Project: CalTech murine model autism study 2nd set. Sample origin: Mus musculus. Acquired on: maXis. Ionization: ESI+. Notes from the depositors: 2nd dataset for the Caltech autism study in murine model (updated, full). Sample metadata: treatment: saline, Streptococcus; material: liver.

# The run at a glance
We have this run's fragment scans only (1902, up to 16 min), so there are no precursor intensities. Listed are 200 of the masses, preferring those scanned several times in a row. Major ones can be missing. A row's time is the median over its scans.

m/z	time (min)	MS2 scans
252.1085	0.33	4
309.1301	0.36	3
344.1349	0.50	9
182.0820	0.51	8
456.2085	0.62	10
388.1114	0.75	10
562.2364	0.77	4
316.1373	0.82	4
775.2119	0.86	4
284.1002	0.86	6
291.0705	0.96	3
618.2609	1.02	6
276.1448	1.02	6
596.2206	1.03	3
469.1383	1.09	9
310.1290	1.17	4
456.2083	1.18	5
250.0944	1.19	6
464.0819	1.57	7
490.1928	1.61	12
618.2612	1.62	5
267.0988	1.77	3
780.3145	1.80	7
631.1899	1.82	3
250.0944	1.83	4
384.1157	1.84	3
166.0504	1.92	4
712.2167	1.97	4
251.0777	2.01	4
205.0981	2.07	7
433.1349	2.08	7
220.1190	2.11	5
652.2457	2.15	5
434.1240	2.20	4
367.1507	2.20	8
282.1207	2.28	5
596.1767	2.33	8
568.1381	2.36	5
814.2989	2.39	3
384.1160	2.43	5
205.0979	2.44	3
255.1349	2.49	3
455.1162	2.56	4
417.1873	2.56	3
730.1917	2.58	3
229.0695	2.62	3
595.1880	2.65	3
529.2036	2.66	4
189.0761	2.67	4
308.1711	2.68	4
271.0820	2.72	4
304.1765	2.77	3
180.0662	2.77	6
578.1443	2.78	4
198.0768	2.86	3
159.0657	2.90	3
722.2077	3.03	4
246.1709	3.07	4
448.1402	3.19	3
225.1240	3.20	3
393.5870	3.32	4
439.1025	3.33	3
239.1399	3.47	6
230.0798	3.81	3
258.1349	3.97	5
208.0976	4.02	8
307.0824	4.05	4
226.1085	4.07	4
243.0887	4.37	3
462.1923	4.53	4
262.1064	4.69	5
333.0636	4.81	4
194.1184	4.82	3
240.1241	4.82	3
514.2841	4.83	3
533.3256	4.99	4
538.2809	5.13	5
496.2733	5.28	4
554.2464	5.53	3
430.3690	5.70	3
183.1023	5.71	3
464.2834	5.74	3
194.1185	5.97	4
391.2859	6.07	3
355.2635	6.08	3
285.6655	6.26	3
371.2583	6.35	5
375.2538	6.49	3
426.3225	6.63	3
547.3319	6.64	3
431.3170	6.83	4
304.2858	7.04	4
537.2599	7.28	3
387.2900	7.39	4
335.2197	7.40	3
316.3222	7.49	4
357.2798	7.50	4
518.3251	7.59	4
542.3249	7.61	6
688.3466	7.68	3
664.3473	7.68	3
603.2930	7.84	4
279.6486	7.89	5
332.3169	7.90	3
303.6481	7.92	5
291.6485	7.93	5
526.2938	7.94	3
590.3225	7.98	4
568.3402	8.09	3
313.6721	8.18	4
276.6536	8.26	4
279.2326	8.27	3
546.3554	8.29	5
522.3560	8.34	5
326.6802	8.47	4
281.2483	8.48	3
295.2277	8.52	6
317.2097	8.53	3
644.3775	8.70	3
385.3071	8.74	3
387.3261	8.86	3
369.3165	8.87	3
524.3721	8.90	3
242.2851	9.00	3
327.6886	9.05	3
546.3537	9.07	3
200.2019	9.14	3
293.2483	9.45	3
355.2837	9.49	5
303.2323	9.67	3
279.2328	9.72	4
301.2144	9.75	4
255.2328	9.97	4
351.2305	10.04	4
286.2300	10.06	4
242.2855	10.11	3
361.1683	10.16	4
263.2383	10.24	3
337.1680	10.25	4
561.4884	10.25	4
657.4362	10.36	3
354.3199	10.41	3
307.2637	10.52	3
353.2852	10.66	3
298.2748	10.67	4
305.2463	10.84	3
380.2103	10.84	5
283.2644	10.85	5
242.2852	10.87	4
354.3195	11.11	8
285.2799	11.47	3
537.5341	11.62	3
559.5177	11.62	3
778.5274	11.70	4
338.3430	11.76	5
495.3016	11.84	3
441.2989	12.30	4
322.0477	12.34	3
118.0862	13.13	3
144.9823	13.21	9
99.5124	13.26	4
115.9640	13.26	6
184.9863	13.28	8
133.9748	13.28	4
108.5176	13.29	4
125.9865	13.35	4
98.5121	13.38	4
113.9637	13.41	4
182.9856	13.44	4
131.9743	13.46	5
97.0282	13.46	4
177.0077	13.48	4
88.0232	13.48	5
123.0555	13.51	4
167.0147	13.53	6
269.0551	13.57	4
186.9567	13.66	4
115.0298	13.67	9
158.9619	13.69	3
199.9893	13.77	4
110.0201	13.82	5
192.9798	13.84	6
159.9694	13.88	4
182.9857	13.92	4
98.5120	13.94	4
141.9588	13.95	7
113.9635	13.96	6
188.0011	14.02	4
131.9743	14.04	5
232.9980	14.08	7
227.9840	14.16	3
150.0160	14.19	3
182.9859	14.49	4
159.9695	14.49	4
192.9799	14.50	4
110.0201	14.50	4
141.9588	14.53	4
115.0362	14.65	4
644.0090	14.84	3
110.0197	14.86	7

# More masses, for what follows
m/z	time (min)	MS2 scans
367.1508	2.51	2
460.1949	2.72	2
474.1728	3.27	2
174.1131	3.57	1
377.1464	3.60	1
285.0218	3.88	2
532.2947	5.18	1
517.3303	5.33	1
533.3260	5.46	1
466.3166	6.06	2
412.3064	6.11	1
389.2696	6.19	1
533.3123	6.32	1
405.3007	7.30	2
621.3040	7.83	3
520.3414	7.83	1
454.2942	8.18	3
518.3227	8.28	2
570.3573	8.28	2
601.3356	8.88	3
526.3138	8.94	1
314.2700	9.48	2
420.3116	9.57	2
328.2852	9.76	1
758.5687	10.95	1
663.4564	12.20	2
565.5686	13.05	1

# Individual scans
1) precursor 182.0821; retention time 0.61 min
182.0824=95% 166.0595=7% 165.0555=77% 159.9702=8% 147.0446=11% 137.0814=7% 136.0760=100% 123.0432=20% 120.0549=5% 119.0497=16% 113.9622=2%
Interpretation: Tyrosine, C9H11NO3, [M+H]+, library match (level 2). SMILES NC(Cc1ccc(O)cc1)C(=O)O. Belongs to Organic acids and derivatives > Carboxylic acids and derivatives.
Peak formulas, by exact mass:
- 182.0824 = C9H12NO3+ (precursor)
- 165.0555 = C9H9O3+
- 147.0446 = C9H7O2+
- 136.0760 = C8H10NO+
- 119.0497 = C8H7O+

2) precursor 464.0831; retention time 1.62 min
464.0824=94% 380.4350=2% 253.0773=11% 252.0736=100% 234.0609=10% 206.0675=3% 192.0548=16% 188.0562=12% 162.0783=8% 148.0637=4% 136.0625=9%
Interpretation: Formula C14H18N5O11P, ion [M+H]+. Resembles 2-[[9-[(2S,3S,4R,5R)-3,4-dihydroxy-5-(phosphonooxymethyl)oxolan-2-yl]purin-6-yl]amino]butanedioic acid (O=C(O)CC(Nc1ncnc2c1ncn2C1OC(COP(=O)(O)O)C(O)C1O)C(=O)O) but not peak for peak; possibly an isomer. Class: Nucleosides, nucleotides, and analogues > Purine nucleotides.
Peak formulas, by exact mass:
- 464.0824 = C14H19N5O11P+ (precursor)
- 206.0675 = C8H8N5O2+
- 162.0783 = C7H8N5+
- 136.0625 = C5H6N5+

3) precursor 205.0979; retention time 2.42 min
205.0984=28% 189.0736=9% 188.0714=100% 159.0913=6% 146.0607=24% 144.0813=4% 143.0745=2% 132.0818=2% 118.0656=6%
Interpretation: Tryptophan, C11H12N2O2, [M+H]+, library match (level 2). SMILES NC(Cc1c[nH]c2ccccc12)C(=O)O Ambiguous: O=C(O)CNCc1c[nH]c2ccccc12 fits too. (Indoles and derivatives).
Peak formulas, by exact mass:
- 205.0984 = C11H13N2O2+ (precursor)
- 188.0714 = C11H10NO2+
- 159.0913 = C10H11N2+
- 146.0607 = C9H8NO+
- 144.0813 = C10H10N+
- 132.0818 = C9H10N+
- 118.0656 = C8H8N+

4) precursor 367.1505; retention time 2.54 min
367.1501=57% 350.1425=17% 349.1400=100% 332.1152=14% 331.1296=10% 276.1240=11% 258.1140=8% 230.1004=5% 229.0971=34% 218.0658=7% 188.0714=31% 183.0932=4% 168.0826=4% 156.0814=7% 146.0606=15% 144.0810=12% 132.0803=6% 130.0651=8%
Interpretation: [M+H]+ of C17H22N2O7; probably 1-beta-D-Glucopyranosyl-L-tryptophan, NC(Cc1cn(C2OC(CO)C(O)C(O)C2O)c2ccccc12)C(=O)O or a near isomer.
Peak formulas, by exact mass:
- 367.1501 = C17H23N2O7+ (precursor)
- 349.1400 = C17H21N2O6+
- 332.1152 = C17H18NO6+
- 331.1296 = C17H19N2O5+
- 276.1240 = C15H18NO4+
- 258.1140 = C15H16NO3+
- 229.0971 = C13H13N2O2+
- 218.0658 = C8H12NO6+
- 188.0714 = C11H10NO2+
- 156.0814 = C11H10N+
- 146.0606 = C9H8NO+
- 144.0810 = C10H10N+
- 132.0803 = C9H10N+
- 130.0651 = C9H8N+

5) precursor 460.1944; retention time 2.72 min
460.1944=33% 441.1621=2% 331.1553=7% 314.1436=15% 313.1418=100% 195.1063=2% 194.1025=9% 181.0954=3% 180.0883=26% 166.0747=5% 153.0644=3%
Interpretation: [M+H]+ of C20H25N7O6: 5-methyltetrahydrofolic acid, CN1c2c(nc(N)[nH]c2=O)NCC1CNc1ccc(C(=O)NC(CCC(=O)O)C(=O)O)cc1. Likely class: Pteridines and derivatives.
Peak formulas, by exact mass:
- 460.1944 = C20H26N7O6+ (precursor)
- 313.1418 = C15H17N6O2+
- 194.1025 = C7H16NO5+
- 180.0883 = C7H10N5O+
Possible structures for C20H25N7O6 [M+H]+ (probability):
- 5-methyltetrahydrofolic acid, CN1c2c(nc(N)[nH]c2=O)NCC1CNc1ccc(C(=O)NC(CCC(=O)O)C(=O)O)cc1, p=0.91
- other, p=0.09

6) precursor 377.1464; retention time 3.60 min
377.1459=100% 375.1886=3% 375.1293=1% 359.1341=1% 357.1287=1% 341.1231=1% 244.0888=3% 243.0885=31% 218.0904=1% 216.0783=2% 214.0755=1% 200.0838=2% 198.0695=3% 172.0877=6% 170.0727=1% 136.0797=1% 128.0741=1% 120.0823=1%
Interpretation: Tentatively Riboflavin, Cc1cc2nc3c(=O)[nH]c(=O)nc-3n(CC(O)C(O)C(O)CO)c2cc1C (C17H20N4O6, [M+H]+). Likely class: Pteridines and derivatives.
Peak formulas, by exact mass:
- 377.1459 = C17H21N4O6+ (precursor)
- 243.0885 = C12H11N4O2+
- 172.0877 = C10H10N3+
Possible structures for C17H20N4O6 [M+H]+ (probability):
- Riboflavin, Cc1cc2nc3c(=O)[nH]c(=O)nc-3n(CC(O)C(O)C(O)CO)c2cc1C, p=0.54
- other, p=0.46

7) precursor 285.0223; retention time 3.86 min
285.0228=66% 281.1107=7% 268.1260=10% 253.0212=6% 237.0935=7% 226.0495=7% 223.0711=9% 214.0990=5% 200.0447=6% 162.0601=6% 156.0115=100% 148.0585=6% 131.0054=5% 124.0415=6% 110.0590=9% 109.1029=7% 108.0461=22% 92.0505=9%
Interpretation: Tentatively Sulfachloropyridazine, Nc1ccc(S(=O)(=O)Nc2ccc(Cl)nn2)cc1 (C10H9ClN4O2S, [M+H]+). Likely class: Benzene and substituted derivatives.
Peak formulas, by exact mass:
- 285.0228 = C10H10ClN4O2S+ (precursor)
- 156.0115 = C6H6NO2S+
- 92.0505 = C6H6N+
Possible structures for C10H9ClN4O2S [M+H]+ (probability):
- Sulfachloropyridazine, Nc1ccc(S(=O)(=O)Nc2ccc(Cl)nn2)cc1, p=0.56
- Sulfaclozine, Nc1ccc(S(=O)(=O)Nc2cncc(Cl)n2)cc1, p=0.25
- other, p=0.19

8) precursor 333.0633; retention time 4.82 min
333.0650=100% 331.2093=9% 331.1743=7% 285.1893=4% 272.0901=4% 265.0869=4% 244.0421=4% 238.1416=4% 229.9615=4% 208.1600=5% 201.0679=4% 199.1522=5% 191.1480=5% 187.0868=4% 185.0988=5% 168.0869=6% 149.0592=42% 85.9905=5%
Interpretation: [M+Na]+ of C12H14N4O4S; probably Sulfadimethoxine, COc1cc(NS(=O)(=O)c2ccc(N)cc2)nc(OC)n1 or a near isomer. This ion alone may not settle the call.
Peak formulas, by exact mass:
- 333.0650 = C12H14N4NaO4S+ (precursor)
- 187.0868 = C11H11N2O+
- 149.0592 = C9H9O2+

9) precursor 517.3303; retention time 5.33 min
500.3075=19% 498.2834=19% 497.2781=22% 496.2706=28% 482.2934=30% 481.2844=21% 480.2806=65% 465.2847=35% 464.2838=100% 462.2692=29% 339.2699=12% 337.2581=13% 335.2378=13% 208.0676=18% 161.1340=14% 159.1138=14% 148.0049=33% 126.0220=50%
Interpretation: Tentatively Taurodeoxycholic acid, CC(CCC(=O)NCCS(=O)(=O)O)C1CCC2C3CCC4CC(O)CCC4(C)C3CC(O)C12C or a related isomer (C26H45NO6S, [M+NH4]+).

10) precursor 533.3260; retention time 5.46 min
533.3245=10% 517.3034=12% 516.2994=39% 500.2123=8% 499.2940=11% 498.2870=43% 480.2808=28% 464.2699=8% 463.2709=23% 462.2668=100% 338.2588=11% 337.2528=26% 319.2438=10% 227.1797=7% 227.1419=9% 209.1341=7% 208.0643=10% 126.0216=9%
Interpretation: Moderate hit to Taurocholic acid, CC12CCC(O)CC1CC(O)C1C2CC(O)C2(C)C(C(C)CCC(=O)NCCS(=O)(=O)O)CCC12; C26H45NO7S as [M+NH4]+. The formula is firmer than the structure. Class: Steroids and steroid derivatives.
Peak formulas, by exact mass:
- 533.3245 = C26H49N2O7S+ (precursor)
- 516.2994 = C26H46NO7S+
- 498.2870 = C26H44NO6S+
- 480.2808 = C26H42NO5S+
- 462.2668 = C26H40NO4S+
- 319.2438 = C24H31+
- 227.1797 = C17H23+
- 208.0643 = C7H14NO4S+
- 126.0216 = C2H8NO3S+

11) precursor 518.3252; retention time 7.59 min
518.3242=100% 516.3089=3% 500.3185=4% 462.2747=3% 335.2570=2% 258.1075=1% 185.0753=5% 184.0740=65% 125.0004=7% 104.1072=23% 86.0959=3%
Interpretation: LPC 18:3, C26H48NO7P, [M+H]+; lysophosphatidylcholine by its class-specific fragments. The chain is known only by its carbons and double bonds.
Peak formulas, by exact mass:
- 518.3242 = C26H49NO7P+ (precursor)
- 184.0740 = C5H15NO4P+
- 125.0004 = C2H6O4P+
- 104.1072 = C5H14NO+
- 86.0959 = C5H12N+

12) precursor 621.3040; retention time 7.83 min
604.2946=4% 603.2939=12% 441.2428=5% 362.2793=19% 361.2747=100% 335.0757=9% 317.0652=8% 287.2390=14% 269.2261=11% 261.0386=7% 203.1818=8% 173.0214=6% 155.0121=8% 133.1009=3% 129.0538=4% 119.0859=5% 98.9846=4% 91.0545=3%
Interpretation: Probably LPI 20:4, C29H49O12P, as [M+H]+.
Peak formulas, by exact mass:
- 603.2939 = C29H48O11P+
- 441.2428 = C23H38O6P+
- 361.2747 = C23H37O3+
- 287.2390 = C20H31O+
- 269.2261 = C20H29+
- 173.0214 = C3H10O6P+
- 119.0859 = C9H11+

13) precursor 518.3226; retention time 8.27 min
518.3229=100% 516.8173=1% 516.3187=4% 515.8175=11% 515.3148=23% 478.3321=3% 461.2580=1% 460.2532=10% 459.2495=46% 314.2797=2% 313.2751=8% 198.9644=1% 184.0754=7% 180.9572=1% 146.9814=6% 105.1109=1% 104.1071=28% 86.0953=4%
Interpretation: Probably LPC 16:0, C24H50NO7P, as [M+Na]+.
Peak formulas, by exact mass:
- 518.3229 = C24H50NNaO7P+ (precursor)
- 478.3321 = C24H49NO6P+
- 459.2495 = C21H41NaO7P+
- 313.2751 = C19H37O3+
- 184.0754 = C12H10NO+
- 146.9814 = C2H5NaO4P+
- 104.1071 = C5H14NO+

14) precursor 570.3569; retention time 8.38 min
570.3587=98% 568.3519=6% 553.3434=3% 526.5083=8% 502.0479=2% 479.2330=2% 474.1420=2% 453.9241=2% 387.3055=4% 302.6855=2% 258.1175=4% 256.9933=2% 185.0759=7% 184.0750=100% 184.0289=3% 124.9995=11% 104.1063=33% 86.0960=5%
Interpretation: Level 3: LPC 22:5 | C30H52NO7P | [M+H]+.
Peak formulas, by exact mass:
- 570.3587 = C30H53NO7P+ (precursor)
- 124.9995 = C2H6O4P+
- 104.1063 = C5H14NO+
- 86.0960 = C5H12N+

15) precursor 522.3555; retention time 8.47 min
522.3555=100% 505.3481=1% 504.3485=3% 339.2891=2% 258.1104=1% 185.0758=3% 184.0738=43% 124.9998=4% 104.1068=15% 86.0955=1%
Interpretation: LPC 18:1, C26H52NO7P, [M+H]+; lysophosphatidylcholine by its class-specific fragments.
Peak formulas, by exact mass:
- 522.3555 = C26H53NO7P+ (precursor)
- 504.3485 = C26H51NO6P+
- 339.2891 = C21H39O3+
- 184.0738 = C5H15NO4P+
- 124.9998 = C2H6O4P+
- 104.1068 = C5H14NO+

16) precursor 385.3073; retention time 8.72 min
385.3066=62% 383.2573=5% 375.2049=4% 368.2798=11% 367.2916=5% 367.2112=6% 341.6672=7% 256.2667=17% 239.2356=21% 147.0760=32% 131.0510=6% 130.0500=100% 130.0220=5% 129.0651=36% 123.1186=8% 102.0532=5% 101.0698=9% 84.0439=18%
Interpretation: Tentatively Gln-C16:0, CCCCCCCCCCCCCCCC(=O)NC(CCC(N)=O)C(=O)O or a related isomer (C21H40N2O4, [M+H]+). Likely class: Carboxylic acids and derivatives. This scan alone may not settle the call.
Peak formulas, by exact mass:
- 385.3066 = C21H41N2O4+ (precursor)
- 368.2798 = C21H38NO4+
- 147.0760 = C5H11N2O3+
- 130.0500 = C5H8NO3+
- 84.0439 = C4H6NO+
Possible structures for C21H40N2O4 [M+H]+ (probability):
- Gln-C16:0, CCCCCCCCCCCCCCCC(=O)NC(CCC(N)=O)C(=O)O, p=0.39
- CCCCC(C(=O)NC(CCC(N)=O)C(=O)O)C(C)(CCCC)CCCC, p=0.03
- other, p=0.58

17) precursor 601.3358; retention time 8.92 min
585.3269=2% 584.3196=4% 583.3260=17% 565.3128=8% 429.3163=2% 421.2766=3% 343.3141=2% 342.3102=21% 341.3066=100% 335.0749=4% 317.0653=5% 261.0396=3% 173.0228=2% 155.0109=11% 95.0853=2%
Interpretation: [M+H]+ of LPI 18:0, C27H53O12P.
Peak formulas, by exact mass:
- 583.3260 = C27H52O11P+
- 565.3128 = C27H50O10P+
- 341.3066 = C21H41O3+
- 155.0109 = C3H8O5P+

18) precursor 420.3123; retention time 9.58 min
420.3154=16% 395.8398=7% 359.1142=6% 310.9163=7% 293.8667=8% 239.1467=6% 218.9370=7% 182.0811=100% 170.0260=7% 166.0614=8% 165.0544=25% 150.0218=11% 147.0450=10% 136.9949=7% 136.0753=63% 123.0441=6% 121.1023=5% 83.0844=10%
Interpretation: [M+H]+ of C25H41NO4; probably Tyr-C16:0, CCCCCCCCCCCCCCCC(=O)NC(Cc1ccc(O)cc1)C(=O)O or a near isomer. Likely class: Carboxylic acids and derivatives.
Peak formulas, by exact mass:
- 420.3154 = C25H42NO4+ (precursor)
- 182.0811 = C9H12NO3+
- 165.0544 = C9H9O3+
- 147.0450 = C9H7O2+
- 136.0753 = C8H10NO+
- 123.0441 = C7H7O2+
- 121.1023 = C9H13+
Possible structures for C25H41NO4 [M+H]+ (probability):
- Tyr-C16:0, CCCCCCCCCCCCCCCC(=O)NC(Cc1ccc(O)cc1)C(=O)O, p=0.38
- other, p=0.62

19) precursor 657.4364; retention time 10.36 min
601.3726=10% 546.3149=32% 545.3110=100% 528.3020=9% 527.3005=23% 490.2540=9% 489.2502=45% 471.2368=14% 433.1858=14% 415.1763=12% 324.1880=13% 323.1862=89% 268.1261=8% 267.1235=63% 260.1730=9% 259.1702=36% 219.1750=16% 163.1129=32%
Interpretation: Tentatively CC(C)(C)c1cc(CCC(=O)OCC(CO)(CO)COC(=O)CCc2cc(C(C)(C)C)c(O)c(C(C)(C)C)c2)cc(C(C)(C)C)c1O or a related isomer (C39H60O8, [M+H]+). Likely class: Benzene and substituted derivatives.
Peak formulas, by exact mass:
- 601.3726 = C35H53O8+
- 545.3110 = C31H45O8+
- 527.3005 = C31H43O7+
- 489.2502 = C27H37O8+
- 471.2368 = C27H35O7+
- 433.1858 = C23H29O8+
- 415.1763 = C23H27O7+
- 323.1862 = C18H27O5+
- 267.1235 = C14H19O5+
- 259.1702 = C17H23O2+
- 219.1750 = C15H23O+
- 163.1129 = C11H15O+
Possible structures for C39H60O8 [M+H]+ (probability):
- CC(C)(C)c1cc(CCC(=O)OCC(CO)(CO)COC(=O)CCc2cc(C(C)(C)C)c(O)c(C(C)(C)C)c2)cc(C(C)(C)C)c1O, p=0.36
- CC(C)(C)c1cc(CCC(=O)OCC(C)(COC(=O)CCc2cc(C(C)(C)C)c(O)c(C(C)(C)C)c2)C(O)O)cc(C(C)(C)C)c1O, p=0.04
- other, p=0.60

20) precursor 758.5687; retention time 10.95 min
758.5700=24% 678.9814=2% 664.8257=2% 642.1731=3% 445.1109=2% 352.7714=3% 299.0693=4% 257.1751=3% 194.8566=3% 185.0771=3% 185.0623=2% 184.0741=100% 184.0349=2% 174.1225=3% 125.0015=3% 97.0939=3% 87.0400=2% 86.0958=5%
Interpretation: PC 34:2, C42H80NO8P, [M+H]+; phosphatidylcholine by its class-specific fragments. Only the total of carbons and double bonds is known.
Peak formulas, by exact mass:
- 758.5700 = C42H81NO8P+ (precursor)
- 184.0741 = C5H15NO4P+
- 86.0958 = C5H12N+

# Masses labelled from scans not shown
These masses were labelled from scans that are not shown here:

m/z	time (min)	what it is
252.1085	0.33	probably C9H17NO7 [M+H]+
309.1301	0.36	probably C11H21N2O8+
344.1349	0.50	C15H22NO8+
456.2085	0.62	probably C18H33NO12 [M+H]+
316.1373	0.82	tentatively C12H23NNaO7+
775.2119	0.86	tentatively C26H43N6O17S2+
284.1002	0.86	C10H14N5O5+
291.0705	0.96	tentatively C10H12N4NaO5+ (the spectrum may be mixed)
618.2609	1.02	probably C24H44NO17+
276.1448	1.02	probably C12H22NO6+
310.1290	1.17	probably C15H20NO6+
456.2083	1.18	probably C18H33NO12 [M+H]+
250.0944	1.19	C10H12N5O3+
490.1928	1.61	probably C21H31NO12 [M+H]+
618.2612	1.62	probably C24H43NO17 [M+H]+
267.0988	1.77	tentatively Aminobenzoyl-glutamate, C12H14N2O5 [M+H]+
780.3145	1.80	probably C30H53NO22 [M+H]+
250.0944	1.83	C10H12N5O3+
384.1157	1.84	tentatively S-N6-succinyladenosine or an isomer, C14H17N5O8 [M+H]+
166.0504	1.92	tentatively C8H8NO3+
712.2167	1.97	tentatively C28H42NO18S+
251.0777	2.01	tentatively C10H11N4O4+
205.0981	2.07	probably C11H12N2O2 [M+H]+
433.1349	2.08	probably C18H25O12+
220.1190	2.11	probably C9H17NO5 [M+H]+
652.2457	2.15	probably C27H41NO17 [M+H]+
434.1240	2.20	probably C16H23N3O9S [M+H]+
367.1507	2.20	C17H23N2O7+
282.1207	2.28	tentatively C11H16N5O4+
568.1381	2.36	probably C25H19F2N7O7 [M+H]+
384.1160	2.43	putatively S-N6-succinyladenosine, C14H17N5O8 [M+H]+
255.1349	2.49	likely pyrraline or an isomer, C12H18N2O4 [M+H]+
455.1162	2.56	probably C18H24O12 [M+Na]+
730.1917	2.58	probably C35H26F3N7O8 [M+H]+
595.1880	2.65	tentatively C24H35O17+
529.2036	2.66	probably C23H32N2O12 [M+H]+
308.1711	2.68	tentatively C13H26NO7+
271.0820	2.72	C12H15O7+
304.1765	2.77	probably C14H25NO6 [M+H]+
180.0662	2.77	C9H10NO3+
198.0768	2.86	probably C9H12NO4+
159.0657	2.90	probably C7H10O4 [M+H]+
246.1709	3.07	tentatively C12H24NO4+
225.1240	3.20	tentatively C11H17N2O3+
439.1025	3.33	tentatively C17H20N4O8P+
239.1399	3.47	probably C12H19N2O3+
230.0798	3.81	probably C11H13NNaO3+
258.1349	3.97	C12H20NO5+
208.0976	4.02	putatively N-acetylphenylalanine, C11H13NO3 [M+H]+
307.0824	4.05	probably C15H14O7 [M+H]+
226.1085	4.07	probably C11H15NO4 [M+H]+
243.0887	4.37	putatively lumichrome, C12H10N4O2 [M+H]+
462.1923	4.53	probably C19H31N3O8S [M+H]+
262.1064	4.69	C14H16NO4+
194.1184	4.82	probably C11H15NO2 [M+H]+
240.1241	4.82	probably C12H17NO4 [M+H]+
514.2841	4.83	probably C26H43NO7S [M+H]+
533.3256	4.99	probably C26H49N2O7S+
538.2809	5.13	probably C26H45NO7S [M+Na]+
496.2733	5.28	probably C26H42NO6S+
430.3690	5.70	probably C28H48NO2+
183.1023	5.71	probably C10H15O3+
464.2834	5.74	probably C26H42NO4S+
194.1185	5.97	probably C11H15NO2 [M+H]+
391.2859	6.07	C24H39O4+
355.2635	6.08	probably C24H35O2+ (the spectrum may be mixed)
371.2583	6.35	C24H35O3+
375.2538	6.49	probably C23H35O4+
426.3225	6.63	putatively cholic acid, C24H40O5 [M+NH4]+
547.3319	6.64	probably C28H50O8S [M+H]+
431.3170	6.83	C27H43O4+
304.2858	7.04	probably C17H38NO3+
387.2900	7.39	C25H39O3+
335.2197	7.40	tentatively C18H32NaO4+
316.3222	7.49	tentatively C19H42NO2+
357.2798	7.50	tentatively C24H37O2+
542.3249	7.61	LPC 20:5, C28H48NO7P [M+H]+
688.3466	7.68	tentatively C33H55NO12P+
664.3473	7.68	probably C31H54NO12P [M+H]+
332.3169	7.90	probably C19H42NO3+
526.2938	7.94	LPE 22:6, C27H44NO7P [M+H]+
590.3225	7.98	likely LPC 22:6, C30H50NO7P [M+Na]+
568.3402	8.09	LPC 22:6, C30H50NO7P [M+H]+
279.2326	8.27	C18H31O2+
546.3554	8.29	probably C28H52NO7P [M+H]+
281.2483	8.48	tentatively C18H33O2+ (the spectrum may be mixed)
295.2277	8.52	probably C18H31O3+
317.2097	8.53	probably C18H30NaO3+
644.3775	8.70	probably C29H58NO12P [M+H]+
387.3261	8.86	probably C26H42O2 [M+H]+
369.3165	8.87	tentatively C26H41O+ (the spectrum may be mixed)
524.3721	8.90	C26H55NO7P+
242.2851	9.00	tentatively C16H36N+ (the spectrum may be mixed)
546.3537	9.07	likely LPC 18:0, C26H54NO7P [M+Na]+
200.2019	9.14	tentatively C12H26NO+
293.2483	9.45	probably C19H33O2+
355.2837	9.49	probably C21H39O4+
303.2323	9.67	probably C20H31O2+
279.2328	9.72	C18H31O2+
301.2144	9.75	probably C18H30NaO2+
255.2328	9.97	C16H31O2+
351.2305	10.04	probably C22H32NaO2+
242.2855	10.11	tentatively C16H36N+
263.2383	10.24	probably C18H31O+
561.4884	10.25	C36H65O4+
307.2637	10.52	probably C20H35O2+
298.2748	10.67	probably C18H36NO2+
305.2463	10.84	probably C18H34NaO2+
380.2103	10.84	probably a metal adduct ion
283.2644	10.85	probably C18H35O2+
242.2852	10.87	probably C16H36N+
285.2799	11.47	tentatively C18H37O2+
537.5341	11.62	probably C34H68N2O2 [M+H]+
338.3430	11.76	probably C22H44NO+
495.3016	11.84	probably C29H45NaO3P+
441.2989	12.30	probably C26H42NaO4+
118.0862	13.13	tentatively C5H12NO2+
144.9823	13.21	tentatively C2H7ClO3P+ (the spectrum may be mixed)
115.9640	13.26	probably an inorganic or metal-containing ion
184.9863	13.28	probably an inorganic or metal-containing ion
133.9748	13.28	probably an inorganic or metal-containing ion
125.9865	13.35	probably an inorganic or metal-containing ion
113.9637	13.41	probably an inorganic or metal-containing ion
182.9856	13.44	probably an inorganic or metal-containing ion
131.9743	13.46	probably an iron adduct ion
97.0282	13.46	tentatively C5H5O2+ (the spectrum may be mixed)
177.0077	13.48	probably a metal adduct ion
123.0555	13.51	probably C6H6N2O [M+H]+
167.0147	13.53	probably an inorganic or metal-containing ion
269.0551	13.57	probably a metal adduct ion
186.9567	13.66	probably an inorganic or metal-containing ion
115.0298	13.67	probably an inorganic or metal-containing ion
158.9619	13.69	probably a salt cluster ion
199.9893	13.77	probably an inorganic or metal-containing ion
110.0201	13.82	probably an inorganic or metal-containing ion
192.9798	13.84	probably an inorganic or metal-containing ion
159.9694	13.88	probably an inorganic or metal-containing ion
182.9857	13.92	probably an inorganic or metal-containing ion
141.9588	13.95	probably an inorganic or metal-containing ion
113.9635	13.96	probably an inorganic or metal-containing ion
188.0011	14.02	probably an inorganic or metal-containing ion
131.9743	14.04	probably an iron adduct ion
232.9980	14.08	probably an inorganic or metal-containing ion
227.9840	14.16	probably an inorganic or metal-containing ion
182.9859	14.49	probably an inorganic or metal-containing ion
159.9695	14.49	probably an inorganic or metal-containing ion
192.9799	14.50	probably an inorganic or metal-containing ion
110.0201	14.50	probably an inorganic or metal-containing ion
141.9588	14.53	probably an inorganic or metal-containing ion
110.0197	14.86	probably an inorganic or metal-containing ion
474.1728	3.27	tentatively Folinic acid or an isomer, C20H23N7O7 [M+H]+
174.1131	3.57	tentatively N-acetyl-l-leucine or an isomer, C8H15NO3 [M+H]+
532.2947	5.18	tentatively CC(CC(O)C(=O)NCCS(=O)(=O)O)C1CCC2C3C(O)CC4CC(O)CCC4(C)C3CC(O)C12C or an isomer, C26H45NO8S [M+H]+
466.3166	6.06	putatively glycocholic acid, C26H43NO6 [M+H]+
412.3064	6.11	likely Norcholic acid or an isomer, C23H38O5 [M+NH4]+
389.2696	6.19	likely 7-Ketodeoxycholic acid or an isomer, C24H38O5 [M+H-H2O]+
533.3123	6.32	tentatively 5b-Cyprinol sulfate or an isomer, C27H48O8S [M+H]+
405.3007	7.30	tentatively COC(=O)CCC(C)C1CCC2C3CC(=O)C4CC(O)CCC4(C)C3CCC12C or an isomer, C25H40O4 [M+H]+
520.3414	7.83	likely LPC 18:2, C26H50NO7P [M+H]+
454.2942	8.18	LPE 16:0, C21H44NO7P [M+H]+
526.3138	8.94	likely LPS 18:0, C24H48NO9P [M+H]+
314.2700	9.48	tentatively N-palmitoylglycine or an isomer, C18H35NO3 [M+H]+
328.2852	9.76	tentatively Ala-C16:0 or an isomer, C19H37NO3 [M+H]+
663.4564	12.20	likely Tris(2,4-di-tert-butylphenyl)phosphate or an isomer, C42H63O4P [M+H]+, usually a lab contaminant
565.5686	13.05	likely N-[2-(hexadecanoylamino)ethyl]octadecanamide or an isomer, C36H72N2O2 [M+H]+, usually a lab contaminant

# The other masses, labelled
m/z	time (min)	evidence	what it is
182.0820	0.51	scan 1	putatively Tyrosine, C9H11NO3 [M+H]+
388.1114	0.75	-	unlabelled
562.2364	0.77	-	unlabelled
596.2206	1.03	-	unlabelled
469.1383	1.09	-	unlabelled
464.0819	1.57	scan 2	tentatively 2-[[9-[(2S,3S,4R,5R)-3,4-dihydroxy-5-(phosphonooxymethyl)oxolan-2-yl]purin-6-yl]amino]butanedioic acid or an isomer, C14H18N5O11P [M+H]+
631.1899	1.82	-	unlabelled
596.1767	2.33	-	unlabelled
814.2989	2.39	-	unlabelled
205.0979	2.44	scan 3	putatively Tryptophan or an isomer, C11H12N2O2 [M+H]+
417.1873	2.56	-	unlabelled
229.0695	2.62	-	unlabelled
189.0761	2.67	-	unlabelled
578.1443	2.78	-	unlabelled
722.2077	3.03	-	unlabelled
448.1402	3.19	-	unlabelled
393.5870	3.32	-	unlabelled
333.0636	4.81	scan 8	likely Sulfadimethoxine or an isomer, C12H14N4O4S [M+Na]+, often an added standard
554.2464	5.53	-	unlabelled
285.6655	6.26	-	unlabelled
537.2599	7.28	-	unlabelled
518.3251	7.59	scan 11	LPC 18:3, C26H48NO7P [M+H]+
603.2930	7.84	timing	probably [M+H-H2O]+ of the molecule that gives 621.3040 (likely LPI 20:4)
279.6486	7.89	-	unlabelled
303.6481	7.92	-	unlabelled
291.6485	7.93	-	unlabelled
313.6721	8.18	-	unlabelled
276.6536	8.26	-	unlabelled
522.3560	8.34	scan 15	LPC 18:1, C26H52NO7P [M+H]+
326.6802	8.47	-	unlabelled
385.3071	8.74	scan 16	tentatively Gln-C16:0 or an isomer, C21H40N2O4 [M+H]+
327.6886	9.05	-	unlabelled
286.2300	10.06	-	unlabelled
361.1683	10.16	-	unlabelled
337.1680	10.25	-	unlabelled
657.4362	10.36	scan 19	tentatively CC(C)(C)c1cc(CCC(=O)OCC(CO)(CO)COC(=O)CCc2cc(C(C)(C)C)c(O)c(C(C)(C)C)c2)cc(C(C)(C)C)c1O or an isomer, C39H60O8 [M+H]+, usually a lab contaminant
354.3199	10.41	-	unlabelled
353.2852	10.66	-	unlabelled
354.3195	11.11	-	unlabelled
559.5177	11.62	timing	probably [M+Na]+ of the molecule that gives 537.5341 (C34H68N2O2)
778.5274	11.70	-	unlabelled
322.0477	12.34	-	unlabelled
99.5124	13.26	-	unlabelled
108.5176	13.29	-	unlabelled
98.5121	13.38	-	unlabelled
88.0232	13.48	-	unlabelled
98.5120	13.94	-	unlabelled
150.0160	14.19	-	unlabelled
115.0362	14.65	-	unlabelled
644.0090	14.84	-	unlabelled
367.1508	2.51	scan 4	likely 1-beta-D-Glucopyranosyl-L-tryptophan or an isomer, C17H22N2O7 [M+H]+
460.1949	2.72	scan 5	5-methyltetrahydrofolic acid, C20H25N7O6 [M+H]+
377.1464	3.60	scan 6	tentatively Riboflavin, C17H20N4O6 [M+H]+
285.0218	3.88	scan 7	tentatively Sulfachloropyridazine, C10H9ClN4O2S [M+H]+, often an added standard
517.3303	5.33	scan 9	tentatively Taurodeoxycholic acid or an isomer, C26H45NO6S [M+NH4]+
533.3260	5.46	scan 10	tentatively Taurocholic acid or an isomer, C26H45NO7S [M+NH4]+
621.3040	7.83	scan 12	likely LPI 20:4, C29H49O12P [M+H]+
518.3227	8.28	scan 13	likely LPC 16:0, C24H50NO7P [M+Na]+
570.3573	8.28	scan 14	LPC 22:5, C30H52NO7P [M+H]+
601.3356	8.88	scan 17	LPI 18:0, C27H53O12P [M+H]+
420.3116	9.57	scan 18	likely Tyr-C16:0 or an isomer, C25H41NO4 [M+H]+
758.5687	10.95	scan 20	PC 34:2, C42H80NO8P [M+H]+

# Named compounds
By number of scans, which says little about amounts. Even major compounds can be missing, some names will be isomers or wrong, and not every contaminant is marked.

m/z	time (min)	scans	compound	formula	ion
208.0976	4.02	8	putatively N-acetylphenylalanine	C11H13NO3	[M+H]+
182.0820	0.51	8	putatively Tyrosine	C9H11NO3	[M+H]+
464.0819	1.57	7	tentatively 2-[[9-[(2S,3S,4R,5R)-3,4-dihydroxy-5-(phosphonooxymethyl)oxolan-2-yl]purin-6-yl]amino]butanedioic acid or an isomer	C14H18N5O11P	[M+H]+
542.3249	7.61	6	LPC 20:5	C28H48NO7P	[M+H]+
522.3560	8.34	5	LPC 18:1	C26H52NO7P	[M+H]+
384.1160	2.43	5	putatively S-N6-succinyladenosine	C14H17N5O8	[M+H]+
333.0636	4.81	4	likely Sulfadimethoxine or an isomer, often an added standard	C12H14N4O4S	[M+Na]+
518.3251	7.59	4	LPC 18:3	C26H48NO7P	[M+H]+
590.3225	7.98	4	likely LPC 22:6	C30H50NO7P	[M+Na]+
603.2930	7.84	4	likely LPI 20:4	C29H49O12P	probably [M+H-H2O]+
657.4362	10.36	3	tentatively CC(C)(C)c1cc(CCC(=O)OCC(CO)(CO)COC(=O)CCc2cc(C(C)(C)C)c(O)c(C(C)(C)C)c2)cc(C(C)(C)C)c1O or an isomer, usually a lab contaminant	C39H60O8	[M+H]+
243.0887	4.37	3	putatively lumichrome	C12H10N4O2	[M+H]+
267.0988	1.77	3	tentatively Aminobenzoyl-glutamate	C12H14N2O5	[M+H]+
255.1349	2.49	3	likely pyrraline or an isomer	C12H18N2O4	[M+H]+
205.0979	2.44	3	putatively Tryptophan or an isomer	C11H12N2O2	[M+H]+
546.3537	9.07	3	likely LPC 18:0	C26H54NO7P	[M+Na]+
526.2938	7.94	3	LPE 22:6	C27H44NO7P	[M+H]+
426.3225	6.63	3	putatively cholic acid	C24H40O5	[M+NH4]+
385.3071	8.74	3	tentatively Gln-C16:0 or an isomer	C21H40N2O4	[M+H]+
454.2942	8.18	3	LPE 16:0	C21H44NO7P	[M+H]+
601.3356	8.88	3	LPI 18:0	C27H53O12P	[M+H]+
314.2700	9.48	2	tentatively N-palmitoylglycine or an isomer	C18H35NO3	[M+H]+
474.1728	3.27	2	tentatively Folinic acid or an isomer	C20H23N7O7	[M+H]+
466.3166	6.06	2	putatively glycocholic acid	C26H43NO6	[M+H]+
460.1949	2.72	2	5-methyltetrahydrofolic acid	C20H25N7O6	[M+H]+
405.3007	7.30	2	tentatively COC(=O)CCC(C)C1CCC2C3CC(=O)C4CC(O)CCC4(C)C3CCC12C or an isomer	C25H40O4	[M+H]+
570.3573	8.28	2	LPC 22:5	C30H52NO7P	[M+H]+
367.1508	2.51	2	likely 1-beta-D-Glucopyranosyl-L-tryptophan or an isomer	C17H22N2O7	[M+H]+
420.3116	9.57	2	likely Tyr-C16:0 or an isomer	C25H41NO4	[M+H]+
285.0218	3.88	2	tentatively Sulfachloropyridazine, often an added standard	C10H9ClN4O2S	[M+H]+
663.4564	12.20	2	likely Tris(2,4-di-tert-butylphenyl)phosphate or an isomer, usually a lab contaminant	C42H63O4P	[M+H]+
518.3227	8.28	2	likely LPC 16:0	C24H50NO7P	[M+Na]+
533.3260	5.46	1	tentatively Taurocholic acid or an isomer	C26H45NO7S	[M+NH4]+
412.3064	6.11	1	likely Norcholic acid or an isomer	C23H38O5	[M+NH4]+
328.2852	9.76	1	tentatively Ala-C16:0 or an isomer	C19H37NO3	[M+H]+
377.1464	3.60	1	tentatively Riboflavin	C17H20N4O6	[M+H]+
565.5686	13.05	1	likely N-[2-(hexadecanoylamino)ethyl]octadecanamide or an isomer, usually a lab contaminant	C36H72N2O2	[M+H]+
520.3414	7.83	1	likely LPC 18:2	C26H50NO7P	[M+H]+
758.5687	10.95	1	PC 34:2	C42H80NO8P	[M+H]+
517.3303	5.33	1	tentatively Taurodeoxycholic acid or an isomer	C26H45NO6S	[M+NH4]+
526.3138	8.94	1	likely LPS 18:0	C24H48NO9P	[M+H]+
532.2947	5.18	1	tentatively CC(CC(O)C(=O)NCCS(=O)(=O)O)C1CCC2C3C(O)CC4CC(O)CCC4(C)C3CC(O)C12C or an isomer	C26H45NO8S	[M+H]+
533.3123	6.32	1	tentatively 5b-Cyprinol sulfate or an isomer	C27H48O8S	[M+H]+
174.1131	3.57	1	tentatively N-acetyl-l-leucine or an isomer	C8H15NO3	[M+H]+
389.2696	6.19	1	likely 7-Ketodeoxycholic acid or an isomer	C24H38O5	[M+H-H2O]+